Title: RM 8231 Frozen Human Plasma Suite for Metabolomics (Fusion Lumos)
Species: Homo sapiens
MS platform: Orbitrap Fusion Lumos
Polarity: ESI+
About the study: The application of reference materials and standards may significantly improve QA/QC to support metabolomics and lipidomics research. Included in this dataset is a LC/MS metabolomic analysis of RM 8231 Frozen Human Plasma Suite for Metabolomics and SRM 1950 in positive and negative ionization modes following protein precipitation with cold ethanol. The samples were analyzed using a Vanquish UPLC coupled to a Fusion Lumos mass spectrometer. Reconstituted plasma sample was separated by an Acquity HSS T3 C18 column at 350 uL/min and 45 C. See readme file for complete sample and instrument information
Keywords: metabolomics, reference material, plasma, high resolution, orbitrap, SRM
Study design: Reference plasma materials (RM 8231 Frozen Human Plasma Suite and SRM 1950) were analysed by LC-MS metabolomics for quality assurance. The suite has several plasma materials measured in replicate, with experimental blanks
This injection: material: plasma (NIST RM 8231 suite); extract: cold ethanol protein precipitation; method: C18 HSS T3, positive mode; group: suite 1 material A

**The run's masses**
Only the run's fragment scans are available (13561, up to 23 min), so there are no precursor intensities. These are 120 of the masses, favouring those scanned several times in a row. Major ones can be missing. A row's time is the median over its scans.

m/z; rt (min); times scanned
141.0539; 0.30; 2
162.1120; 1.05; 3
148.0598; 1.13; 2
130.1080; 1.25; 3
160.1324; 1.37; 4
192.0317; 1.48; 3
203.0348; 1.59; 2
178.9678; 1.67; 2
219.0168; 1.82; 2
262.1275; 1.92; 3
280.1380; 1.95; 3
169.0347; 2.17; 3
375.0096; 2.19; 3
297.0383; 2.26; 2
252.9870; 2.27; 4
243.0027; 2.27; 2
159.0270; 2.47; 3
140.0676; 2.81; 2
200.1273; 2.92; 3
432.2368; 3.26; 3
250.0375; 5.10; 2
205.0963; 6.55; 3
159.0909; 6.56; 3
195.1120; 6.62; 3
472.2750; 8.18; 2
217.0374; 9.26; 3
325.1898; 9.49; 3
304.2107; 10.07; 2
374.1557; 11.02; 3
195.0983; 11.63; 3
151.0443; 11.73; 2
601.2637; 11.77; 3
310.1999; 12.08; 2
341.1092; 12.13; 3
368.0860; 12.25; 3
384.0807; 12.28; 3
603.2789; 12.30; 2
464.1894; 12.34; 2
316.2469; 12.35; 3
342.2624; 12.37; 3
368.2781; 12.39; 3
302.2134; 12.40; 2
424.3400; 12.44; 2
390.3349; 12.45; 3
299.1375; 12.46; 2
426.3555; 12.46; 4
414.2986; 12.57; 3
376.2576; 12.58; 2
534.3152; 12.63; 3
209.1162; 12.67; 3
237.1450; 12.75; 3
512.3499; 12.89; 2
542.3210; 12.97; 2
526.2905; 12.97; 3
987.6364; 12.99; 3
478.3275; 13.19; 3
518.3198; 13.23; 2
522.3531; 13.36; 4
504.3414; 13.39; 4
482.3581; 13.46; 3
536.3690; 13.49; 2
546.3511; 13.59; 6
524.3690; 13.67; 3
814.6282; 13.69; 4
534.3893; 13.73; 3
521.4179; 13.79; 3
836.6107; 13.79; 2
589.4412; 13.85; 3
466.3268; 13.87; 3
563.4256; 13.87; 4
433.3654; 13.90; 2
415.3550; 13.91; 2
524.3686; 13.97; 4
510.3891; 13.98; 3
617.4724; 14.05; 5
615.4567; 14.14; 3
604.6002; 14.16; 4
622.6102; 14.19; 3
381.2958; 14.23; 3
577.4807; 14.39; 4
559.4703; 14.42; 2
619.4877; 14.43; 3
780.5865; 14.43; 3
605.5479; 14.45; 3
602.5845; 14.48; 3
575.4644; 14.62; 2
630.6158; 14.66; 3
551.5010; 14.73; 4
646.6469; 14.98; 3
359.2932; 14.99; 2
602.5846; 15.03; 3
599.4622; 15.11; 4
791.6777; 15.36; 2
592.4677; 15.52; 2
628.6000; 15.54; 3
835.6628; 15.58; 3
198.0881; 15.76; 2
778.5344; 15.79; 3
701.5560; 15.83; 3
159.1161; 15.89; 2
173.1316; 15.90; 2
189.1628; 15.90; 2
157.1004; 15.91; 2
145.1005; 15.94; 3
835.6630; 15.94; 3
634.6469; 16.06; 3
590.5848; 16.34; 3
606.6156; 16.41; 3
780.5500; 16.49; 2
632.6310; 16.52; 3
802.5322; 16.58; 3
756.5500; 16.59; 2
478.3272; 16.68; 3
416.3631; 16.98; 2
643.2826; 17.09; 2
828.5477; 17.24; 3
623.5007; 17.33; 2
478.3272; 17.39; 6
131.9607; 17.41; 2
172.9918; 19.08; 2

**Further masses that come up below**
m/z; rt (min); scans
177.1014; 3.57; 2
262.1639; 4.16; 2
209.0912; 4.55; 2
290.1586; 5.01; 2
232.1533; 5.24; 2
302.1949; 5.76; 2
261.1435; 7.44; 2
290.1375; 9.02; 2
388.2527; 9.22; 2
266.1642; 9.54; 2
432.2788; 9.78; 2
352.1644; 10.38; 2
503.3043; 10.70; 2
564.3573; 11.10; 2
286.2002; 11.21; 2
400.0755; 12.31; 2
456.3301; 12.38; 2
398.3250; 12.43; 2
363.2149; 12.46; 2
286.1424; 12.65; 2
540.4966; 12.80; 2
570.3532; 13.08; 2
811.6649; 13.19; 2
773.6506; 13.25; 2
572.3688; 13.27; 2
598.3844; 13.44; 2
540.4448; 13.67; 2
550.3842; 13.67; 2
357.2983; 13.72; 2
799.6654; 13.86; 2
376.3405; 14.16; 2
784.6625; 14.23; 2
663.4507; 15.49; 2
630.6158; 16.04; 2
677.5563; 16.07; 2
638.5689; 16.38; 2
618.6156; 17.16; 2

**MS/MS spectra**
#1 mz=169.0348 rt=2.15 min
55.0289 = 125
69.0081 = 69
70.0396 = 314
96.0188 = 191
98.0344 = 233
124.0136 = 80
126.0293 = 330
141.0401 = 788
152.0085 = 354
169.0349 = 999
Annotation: [M+H]+ of Uric acid (C5H4N4O3); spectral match. O=c1[nH]c2[nH]c(=O)[nH]c(=O)c2[nH]1

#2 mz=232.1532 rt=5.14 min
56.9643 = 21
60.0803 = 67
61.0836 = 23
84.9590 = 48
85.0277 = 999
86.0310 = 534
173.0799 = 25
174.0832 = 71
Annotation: Fragments are those of a acylcarnitine. Mass fits CAR 4:0, C11H21NO4, as [M+H]+.

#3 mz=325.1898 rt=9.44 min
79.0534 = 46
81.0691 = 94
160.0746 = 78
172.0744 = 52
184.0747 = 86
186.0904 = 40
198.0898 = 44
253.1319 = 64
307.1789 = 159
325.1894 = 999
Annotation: Quinidine, C20H24N2O2, [M+H]+, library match (level 2). SMILES C=CC1CN2CCC1CC2C(O)c1ccnc2ccc(OC)cc12

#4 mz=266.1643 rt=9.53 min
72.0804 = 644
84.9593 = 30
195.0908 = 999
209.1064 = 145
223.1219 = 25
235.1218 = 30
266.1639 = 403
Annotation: Mirtazapine, C17H19N3, [M+H]+, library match (level 2). SMILES CN1CCN2c3ncccc3Cc3ccccc3C2C1

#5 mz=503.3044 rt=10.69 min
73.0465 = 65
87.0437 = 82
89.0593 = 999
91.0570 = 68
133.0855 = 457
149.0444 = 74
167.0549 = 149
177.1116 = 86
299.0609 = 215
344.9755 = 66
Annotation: Likely undecaethylene glycol, OCCOCCOCCOCCOCCOCCOCCOCCOCCOCCOCCO (C22H46O12, [M+H]+). This scan alone may not settle the call. (p = 0.78).
Chance of each structure for C22H46O12 [M+H]+:
- undecaethylene glycol, OCCOCCOCCOCCOCCOCCOCCOCCOCCOCCOCCO (0.78)
- none of these (0.22)

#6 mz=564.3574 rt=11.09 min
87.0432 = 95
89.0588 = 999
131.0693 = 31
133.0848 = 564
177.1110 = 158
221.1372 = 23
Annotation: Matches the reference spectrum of dodecaethylene glycol. Formula C24H50O13, ion [M+NH4]+, structure OCCOCCOCCOCCOCCOCCOCCOCCOCCOCCOCCOCCO.

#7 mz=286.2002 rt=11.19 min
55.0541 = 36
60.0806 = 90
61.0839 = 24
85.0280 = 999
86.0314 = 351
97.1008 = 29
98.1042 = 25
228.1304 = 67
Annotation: [M+H]+ of CAR 8:1, C15H27NO4 (rule-based lipid annotation).

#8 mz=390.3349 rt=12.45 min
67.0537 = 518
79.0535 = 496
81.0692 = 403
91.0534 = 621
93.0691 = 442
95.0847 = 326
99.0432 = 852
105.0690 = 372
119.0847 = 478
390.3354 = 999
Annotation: Likely the lipid FA 20:4 ester of choline (C25H44NO2, [M]+). (p = 0.71)

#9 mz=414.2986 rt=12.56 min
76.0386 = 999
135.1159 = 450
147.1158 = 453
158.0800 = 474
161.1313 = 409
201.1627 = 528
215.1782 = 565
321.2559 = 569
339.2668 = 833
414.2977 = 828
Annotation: [M+H-2H2O]+ of Glycoursodeoxycholic acid (C26H43NO5); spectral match. CC(CCC(=O)NCC(=O)O)C1CCC2C3C(O)CC4CC(O)CCC4(C)C3CCC12C Alternative with the same formula: glycodeoxycholic acid (CC(CCC(=O)NCC(=O)O)C1CCC2C3CCC4CC(O)CCC4(C)C3CC(O)C12C).

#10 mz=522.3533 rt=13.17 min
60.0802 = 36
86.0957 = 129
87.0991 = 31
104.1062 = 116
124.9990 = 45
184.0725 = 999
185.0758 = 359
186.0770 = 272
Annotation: Level 3: LPC 18:1 | C26H52NO7P | [M+H]+.

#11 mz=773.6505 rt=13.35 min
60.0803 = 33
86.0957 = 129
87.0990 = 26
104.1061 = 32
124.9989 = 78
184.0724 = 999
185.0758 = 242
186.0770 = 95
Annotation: sphingomyelin; SM 39:1;O2; C44H89N2O6P; [M+H]+.

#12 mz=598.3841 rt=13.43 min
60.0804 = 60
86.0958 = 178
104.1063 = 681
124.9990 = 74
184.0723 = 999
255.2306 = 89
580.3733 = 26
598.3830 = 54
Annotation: Level 3: LPC 24:5 | C32H56NO7P | [M+H]+. The chain is known only by its carbons and double bonds.

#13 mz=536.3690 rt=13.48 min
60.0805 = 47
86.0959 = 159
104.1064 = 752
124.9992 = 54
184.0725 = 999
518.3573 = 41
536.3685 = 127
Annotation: LPC 19:1, C27H54NO7P, [M+H]+; lysophosphatidylcholine by its class-specific fragments.

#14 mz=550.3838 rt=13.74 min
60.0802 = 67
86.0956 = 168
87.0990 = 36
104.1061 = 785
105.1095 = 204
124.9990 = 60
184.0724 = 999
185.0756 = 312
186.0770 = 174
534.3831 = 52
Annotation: [M+H]+ of LPC 20:1, C28H56NO7P (rule-based lipid annotation).

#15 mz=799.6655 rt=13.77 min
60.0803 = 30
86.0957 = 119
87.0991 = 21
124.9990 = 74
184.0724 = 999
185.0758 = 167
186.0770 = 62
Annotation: SM 41:2;O2, C46H91N2O6P, [M+H]+; sphingomyelin by its class-specific fragments.

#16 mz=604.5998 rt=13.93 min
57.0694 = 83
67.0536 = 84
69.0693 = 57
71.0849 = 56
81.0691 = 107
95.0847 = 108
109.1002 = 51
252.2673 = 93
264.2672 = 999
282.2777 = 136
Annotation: [M+H-H2O]+ of Cer 18:1;O2/22:0, C40H79NO3 (rule-based lipid annotation).

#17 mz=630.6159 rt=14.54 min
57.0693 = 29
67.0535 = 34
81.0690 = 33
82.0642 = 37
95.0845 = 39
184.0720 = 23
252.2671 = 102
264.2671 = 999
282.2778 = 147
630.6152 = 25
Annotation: Cer 18:1;O2/24:1, C42H81NO3, [M+H-H2O]+; ceramide by its class-specific fragments.

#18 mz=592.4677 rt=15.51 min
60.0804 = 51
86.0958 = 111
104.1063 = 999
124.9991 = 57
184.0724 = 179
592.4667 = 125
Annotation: Lipid LPC O-24:1 (C32H66NO6P, [M+H]+); chains and positions are not fixed. (p = 0.95)

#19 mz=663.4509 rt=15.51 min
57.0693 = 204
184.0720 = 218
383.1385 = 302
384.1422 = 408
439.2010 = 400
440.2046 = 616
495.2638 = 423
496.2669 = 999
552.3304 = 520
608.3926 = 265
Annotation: [M+H]+ of C42H63O4P; best candidate, uncertain: Tris(2,4-di-tert-butylphenyl)phosphate, CC(C)(C)c1ccc(OP(=O)(Oc2ccc(C(C)(C)C)cc2C(C)(C)C)Oc2ccc(C(C)(C)C)cc2C(C)(C)C)c(C(C)(C)C)c1. Some main peaks are unassigned, so the spectrum may be mixed.

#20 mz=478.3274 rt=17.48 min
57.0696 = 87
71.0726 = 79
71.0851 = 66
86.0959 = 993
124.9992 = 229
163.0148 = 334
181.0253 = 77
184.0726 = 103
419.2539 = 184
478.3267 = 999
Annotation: Lipid LPC 16:0 (C24H50NO7P, [M+H-H2O]+); chains and positions are not fixed. (p = 0.95)

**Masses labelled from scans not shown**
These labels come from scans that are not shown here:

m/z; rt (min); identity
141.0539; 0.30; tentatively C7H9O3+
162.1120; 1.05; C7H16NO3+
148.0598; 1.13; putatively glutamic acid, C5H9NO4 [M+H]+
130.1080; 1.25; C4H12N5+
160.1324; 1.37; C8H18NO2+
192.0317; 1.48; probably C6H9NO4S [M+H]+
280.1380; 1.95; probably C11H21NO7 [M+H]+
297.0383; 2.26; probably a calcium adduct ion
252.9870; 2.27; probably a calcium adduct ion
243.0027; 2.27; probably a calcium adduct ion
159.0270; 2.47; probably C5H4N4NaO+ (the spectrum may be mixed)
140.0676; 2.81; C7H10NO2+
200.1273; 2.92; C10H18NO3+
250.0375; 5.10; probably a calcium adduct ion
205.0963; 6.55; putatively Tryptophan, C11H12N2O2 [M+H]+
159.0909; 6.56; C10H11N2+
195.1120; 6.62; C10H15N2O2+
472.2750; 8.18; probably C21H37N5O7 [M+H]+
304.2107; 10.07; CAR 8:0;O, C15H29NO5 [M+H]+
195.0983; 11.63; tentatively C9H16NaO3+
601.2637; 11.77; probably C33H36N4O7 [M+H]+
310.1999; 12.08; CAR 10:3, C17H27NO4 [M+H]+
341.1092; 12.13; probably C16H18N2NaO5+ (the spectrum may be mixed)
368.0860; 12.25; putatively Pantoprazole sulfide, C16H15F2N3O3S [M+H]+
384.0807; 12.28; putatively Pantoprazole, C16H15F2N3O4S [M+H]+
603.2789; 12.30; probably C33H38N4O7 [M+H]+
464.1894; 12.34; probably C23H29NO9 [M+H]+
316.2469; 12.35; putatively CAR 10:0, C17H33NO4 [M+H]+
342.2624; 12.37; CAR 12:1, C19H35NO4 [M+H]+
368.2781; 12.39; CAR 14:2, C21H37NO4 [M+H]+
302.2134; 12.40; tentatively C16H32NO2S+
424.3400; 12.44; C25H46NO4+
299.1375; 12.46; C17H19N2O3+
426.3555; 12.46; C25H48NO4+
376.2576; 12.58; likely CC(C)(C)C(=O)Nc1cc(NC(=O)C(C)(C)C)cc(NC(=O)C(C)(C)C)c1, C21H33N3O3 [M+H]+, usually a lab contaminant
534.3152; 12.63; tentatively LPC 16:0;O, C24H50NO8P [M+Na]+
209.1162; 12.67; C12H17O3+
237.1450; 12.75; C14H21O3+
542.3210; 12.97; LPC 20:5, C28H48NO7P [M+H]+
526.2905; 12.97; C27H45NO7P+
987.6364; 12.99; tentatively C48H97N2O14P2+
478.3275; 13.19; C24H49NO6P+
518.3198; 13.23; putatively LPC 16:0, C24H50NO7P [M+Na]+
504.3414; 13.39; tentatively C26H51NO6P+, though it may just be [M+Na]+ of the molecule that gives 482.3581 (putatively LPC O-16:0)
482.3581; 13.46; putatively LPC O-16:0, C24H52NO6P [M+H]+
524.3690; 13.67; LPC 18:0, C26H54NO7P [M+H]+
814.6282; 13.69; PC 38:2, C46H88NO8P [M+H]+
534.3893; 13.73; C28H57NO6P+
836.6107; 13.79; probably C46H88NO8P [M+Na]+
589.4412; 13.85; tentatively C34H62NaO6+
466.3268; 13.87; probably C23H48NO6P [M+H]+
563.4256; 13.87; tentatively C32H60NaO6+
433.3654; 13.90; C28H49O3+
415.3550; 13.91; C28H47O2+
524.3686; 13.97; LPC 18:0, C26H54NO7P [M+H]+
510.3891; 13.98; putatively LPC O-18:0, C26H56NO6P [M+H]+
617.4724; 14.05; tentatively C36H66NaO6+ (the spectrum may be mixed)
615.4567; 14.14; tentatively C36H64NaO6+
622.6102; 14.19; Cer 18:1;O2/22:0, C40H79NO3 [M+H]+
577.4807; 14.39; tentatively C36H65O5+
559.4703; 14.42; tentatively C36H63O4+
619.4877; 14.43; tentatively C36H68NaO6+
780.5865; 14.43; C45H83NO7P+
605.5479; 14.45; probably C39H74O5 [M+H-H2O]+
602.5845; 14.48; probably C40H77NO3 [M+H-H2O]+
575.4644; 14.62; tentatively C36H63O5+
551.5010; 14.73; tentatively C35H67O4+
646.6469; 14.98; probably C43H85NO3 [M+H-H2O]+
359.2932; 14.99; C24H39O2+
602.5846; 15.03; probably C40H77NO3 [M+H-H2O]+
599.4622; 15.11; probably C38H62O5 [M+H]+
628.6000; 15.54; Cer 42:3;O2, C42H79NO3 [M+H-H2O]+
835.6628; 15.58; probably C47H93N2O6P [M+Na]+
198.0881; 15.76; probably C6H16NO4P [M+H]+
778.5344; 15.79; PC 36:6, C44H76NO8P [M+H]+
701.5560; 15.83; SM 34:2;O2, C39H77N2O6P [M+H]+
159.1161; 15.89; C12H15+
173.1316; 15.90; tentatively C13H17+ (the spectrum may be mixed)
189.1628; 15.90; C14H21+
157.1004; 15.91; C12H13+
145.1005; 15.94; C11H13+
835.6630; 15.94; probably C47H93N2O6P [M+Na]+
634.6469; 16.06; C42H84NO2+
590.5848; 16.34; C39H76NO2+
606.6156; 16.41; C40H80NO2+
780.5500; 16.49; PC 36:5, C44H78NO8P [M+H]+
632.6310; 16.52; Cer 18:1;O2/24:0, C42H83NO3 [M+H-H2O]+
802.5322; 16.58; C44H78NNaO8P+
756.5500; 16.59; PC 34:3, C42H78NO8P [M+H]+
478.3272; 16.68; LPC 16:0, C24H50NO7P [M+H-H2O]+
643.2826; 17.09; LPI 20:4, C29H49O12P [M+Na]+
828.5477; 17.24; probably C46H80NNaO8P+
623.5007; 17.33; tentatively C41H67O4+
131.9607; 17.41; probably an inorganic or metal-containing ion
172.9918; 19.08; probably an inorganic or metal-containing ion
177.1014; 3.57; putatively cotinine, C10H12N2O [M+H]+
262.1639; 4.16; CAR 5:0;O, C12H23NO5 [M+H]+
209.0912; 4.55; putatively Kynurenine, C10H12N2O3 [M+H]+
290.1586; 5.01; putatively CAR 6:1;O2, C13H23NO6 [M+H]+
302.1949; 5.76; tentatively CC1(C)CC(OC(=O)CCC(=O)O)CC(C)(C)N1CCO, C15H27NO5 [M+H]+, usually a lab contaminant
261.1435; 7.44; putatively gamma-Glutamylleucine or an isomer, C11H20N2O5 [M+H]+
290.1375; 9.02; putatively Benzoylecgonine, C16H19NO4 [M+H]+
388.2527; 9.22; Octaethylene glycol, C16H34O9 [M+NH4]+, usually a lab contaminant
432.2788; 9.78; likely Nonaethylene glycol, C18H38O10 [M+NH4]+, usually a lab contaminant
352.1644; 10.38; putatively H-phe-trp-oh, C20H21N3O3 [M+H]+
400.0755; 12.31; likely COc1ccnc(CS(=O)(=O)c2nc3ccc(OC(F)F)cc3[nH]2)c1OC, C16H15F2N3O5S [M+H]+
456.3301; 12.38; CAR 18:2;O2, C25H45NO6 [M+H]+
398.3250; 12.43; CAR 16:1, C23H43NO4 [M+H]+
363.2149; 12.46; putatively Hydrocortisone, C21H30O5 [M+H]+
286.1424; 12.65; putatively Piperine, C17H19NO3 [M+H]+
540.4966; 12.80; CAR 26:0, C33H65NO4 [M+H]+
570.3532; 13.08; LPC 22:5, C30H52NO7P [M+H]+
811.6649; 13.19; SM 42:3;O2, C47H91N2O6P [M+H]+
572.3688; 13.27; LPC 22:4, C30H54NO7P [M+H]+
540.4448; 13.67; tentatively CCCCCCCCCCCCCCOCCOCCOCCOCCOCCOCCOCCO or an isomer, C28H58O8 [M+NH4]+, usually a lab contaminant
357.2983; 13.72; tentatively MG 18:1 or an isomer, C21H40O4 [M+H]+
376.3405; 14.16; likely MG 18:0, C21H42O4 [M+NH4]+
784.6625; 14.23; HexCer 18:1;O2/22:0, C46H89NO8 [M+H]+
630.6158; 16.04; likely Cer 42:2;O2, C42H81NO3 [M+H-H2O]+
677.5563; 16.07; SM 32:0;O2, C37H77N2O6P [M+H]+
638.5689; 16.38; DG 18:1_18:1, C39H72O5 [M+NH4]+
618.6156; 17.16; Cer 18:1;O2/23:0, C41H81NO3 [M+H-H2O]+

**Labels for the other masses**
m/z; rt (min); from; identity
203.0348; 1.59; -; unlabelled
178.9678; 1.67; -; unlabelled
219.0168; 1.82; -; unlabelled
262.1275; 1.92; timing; probably [M+H-H2O]+ of the molecule that gives 280.1380 (C11H21NO7)
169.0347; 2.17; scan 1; putatively Uric acid, C5H4N4O3 [M+H]+
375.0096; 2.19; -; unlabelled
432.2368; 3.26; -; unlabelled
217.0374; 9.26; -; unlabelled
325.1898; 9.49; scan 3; putatively Quinidine, C20H24N2O2 [M+H]+
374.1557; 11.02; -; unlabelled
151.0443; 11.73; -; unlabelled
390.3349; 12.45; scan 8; likely FA 20:4 ester of choline, C25H44NO2 [M]+
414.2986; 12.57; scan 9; putatively Glycoursodeoxycholic acid or an isomer, C26H43NO5 [M+H-2H2O]+
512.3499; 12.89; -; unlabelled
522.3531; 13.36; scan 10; LPC 18:1, C26H52NO7P [M+H]+
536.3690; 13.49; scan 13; LPC 19:1, C27H54NO7P [M+H]+
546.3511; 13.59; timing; probably [M+Na]+ of the molecule that gives 524.3690 (LPC 18:0)
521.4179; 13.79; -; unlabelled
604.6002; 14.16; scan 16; Cer 18:1;O2/22:0, C40H79NO3 [M+H-H2O]+
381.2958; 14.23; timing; probably [M+Na]+ of the molecule that gives 376.3405 (likely MG 18:0)
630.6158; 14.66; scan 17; Cer 18:1;O2/24:1, C42H81NO3 [M+H-H2O]+
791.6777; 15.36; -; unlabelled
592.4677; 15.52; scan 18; LPC O-24:1, C32H66NO6P [M+H]+
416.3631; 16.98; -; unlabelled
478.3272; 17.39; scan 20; LPC 16:0, C24H50NO7P [M+H-H2O]+
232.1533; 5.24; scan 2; CAR 4:0, C11H21NO4 [M+H]+
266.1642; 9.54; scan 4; putatively Mirtazapine, C17H19N3 [M+H]+
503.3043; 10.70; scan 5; likely undecaethylene glycol, C22H46O12 [M+H]+, usually a lab contaminant
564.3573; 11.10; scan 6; putatively dodecaethylene glycol, C24H50O13 [M+NH4]+, usually a lab contaminant
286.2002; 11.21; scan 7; CAR 8:1, C15H27NO4 [M+H]+
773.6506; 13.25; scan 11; SM 39:1;O2, C44H89N2O6P [M+H]+
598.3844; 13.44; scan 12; LPC 24:5, C32H56NO7P [M+H]+
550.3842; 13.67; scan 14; LPC 20:1, C28H56NO7P [M+H]+
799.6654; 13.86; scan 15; SM 41:2;O2, C46H91N2O6P [M+H]+
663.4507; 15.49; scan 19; tentatively Tris(2,4-di-tert-butylphenyl)phosphate, C42H63O4P [M+H]+ (the spectrum may be mixed), usually a lab contaminant

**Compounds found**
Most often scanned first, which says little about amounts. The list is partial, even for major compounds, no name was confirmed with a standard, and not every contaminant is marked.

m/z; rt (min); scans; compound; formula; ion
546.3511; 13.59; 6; LPC 18:0; C26H54NO7P; probably [M+Na]+
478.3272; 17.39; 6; LPC 16:0; C24H50NO7P; [M+H-H2O]+
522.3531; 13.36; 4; LPC 18:1; C26H52NO7P; [M+H]+
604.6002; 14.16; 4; Cer 18:1;O2/22:0; C40H79NO3; [M+H-H2O]+
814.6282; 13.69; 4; PC 38:2; C46H88NO8P; [M+H]+
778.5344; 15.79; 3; PC 36:6; C44H76NO8P; [M+H]+
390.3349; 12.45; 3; likely FA 20:4 ester of choline; C25H44NO2; [M]+
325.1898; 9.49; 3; putatively Quinidine; C20H24N2O2; [M+H]+
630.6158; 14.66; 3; Cer 18:1;O2/24:1; C42H81NO3; [M+H-H2O]+
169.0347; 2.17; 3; putatively Uric acid; C5H4N4O3; [M+H]+
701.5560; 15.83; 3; SM 34:2;O2; C39H77N2O6P; [M+H]+
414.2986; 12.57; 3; putatively Glycoursodeoxycholic acid or an isomer; C26H43NO5; [M+H-2H2O]+
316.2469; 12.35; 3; putatively CAR 10:0; C17H33NO4; [M+H]+
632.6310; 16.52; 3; Cer 18:1;O2/24:0; C42H83NO3; [M+H-H2O]+
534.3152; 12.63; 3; tentatively LPC 16:0;O; C24H50NO8P; [M+Na]+
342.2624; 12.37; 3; CAR 12:1; C19H35NO4; [M+H]+
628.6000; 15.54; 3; Cer 42:3;O2; C42H79NO3; [M+H-H2O]+
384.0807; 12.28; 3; putatively Pantoprazole; C16H15F2N3O4S; [M+H]+
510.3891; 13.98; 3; putatively LPC O-18:0; C26H56NO6P; [M+H]+
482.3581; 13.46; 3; putatively LPC O-16:0; C24H52NO6P; [M+H]+
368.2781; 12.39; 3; CAR 14:2; C21H37NO4; [M+H]+
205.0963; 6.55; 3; putatively Tryptophan; C11H12N2O2; [M+H]+
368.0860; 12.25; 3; putatively Pantoprazole sulfide; C16H15F2N3O3S; [M+H]+
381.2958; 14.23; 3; likely MG 18:0; C21H42O4; probably [M+Na]+
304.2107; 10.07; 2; CAR 8:0;O; C15H29NO5; [M+H]+
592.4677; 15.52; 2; LPC O-24:1; C32H66NO6P; [M+H]+
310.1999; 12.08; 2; CAR 10:3; C17H27NO4; [M+H]+
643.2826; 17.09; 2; LPI 20:4; C29H49O12P; [M+Na]+
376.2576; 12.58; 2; likely CC(C)(C)C(=O)Nc1cc(NC(=O)C(C)(C)C)cc(NC(=O)C(C)(C)C)c1, usually a lab contaminant; C21H33N3O3; [M+H]+
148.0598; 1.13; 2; putatively glutamic acid; C5H9NO4; [M+H]+
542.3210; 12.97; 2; LPC 20:5; C28H48NO7P; [M+H]+
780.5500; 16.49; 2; PC 36:5; C44H78NO8P; [M+H]+
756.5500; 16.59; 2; PC 34:3; C42H78NO8P; [M+H]+
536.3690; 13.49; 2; LPC 19:1; C27H54NO7P; [M+H]+
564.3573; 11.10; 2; putatively dodecaethylene glycol, usually a lab contaminant; C24H50O13; [M+NH4]+
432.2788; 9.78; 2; likely Nonaethylene glycol, usually a lab contaminant; C18H38O10; [M+NH4]+
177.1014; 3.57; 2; putatively cotinine; C10H12N2O; [M+H]+
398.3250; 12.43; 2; CAR 16:1; C23H43NO4; [M+H]+
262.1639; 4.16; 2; CAR 5:0;O; C12H23NO5; [M+H]+
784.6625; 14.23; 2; HexCer 18:1;O2/22:0; C46H89NO8; [M+H]+
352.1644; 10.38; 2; putatively H-phe-trp-oh; C20H21N3O3; [M+H]+
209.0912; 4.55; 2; putatively Kynurenine; C10H12N2O3; [M+H]+
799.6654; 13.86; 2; SM 41:2;O2; C46H91N2O6P; [M+H]+
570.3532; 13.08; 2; LPC 22:5; C30H52NO7P; [M+H]+
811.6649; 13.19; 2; SM 42:3;O2; C47H91N2O6P; [M+H]+
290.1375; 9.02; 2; putatively Benzoylecgonine; C16H19NO4; [M+H]+
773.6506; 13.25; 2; SM 39:1;O2; C44H89N2O6P; [M+H]+
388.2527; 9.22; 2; Octaethylene glycol, usually a lab contaminant; C16H34O9; [M+NH4]+
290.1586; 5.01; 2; putatively CAR 6:1;O2; C13H23NO6; [M+H]+
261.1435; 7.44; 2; putatively gamma-Glutamylleucine or an isomer; C11H20N2O5; [M+H]+
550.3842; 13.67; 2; LPC 20:1; C28H56NO7P; [M+H]+
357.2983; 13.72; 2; tentatively MG 18:1 or an isomer; C21H40O4; [M+H]+
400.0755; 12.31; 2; likely COc1ccnc(CS(=O)(=O)c2nc3ccc(OC(F)F)cc3[nH]2)c1OC; C16H15F2N3O5S; [M+H]+
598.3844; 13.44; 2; LPC 24:5; C32H56NO7P; [M+H]+
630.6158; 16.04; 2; likely Cer 42:2;O2; C42H81NO3; [M+H-H2O]+
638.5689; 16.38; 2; DG 18:1_18:1; C39H72O5; [M+NH4]+
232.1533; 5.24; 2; CAR 4:0; C11H21NO4; [M+H]+
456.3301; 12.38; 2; CAR 18:2;O2; C25H45NO6; [M+H]+
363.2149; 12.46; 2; putatively Hydrocortisone; C21H30O5; [M+H]+
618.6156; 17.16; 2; Cer 18:1;O2/23:0; C41H81NO3; [M+H-H2O]+
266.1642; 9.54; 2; putatively Mirtazapine; C17H19N3; [M+H]+
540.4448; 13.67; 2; tentatively CCCCCCCCCCCCCCOCCOCCOCCOCCOCCOCCOCCO or an isomer, usually a lab contaminant; C28H58O8; [M+NH4]+
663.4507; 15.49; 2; tentatively Tris(2,4-di-tert-butylphenyl)phosphate (the spectrum may be mixed), usually a lab contaminant; C42H63O4P; [M+H]+
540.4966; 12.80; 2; CAR 26:0; C33H65NO4; [M+H]+
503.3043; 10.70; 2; likely undecaethylene glycol, usually a lab contaminant; C22H46O12; [M+H]+
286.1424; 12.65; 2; putatively Piperine; C17H19NO3; [M+H]+
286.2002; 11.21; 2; CAR 8:1; C15H27NO4; [M+H]+
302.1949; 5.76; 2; tentatively CC1(C)CC(OC(=O)CCC(=O)O)CC(C)(C)N1CCO, usually a lab contaminant; C15H27NO5; [M+H]+
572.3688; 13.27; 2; LPC 22:4; C30H54NO7P; [M+H]+
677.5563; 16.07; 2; SM 32:0;O2; C37H77N2O6P; [M+H]+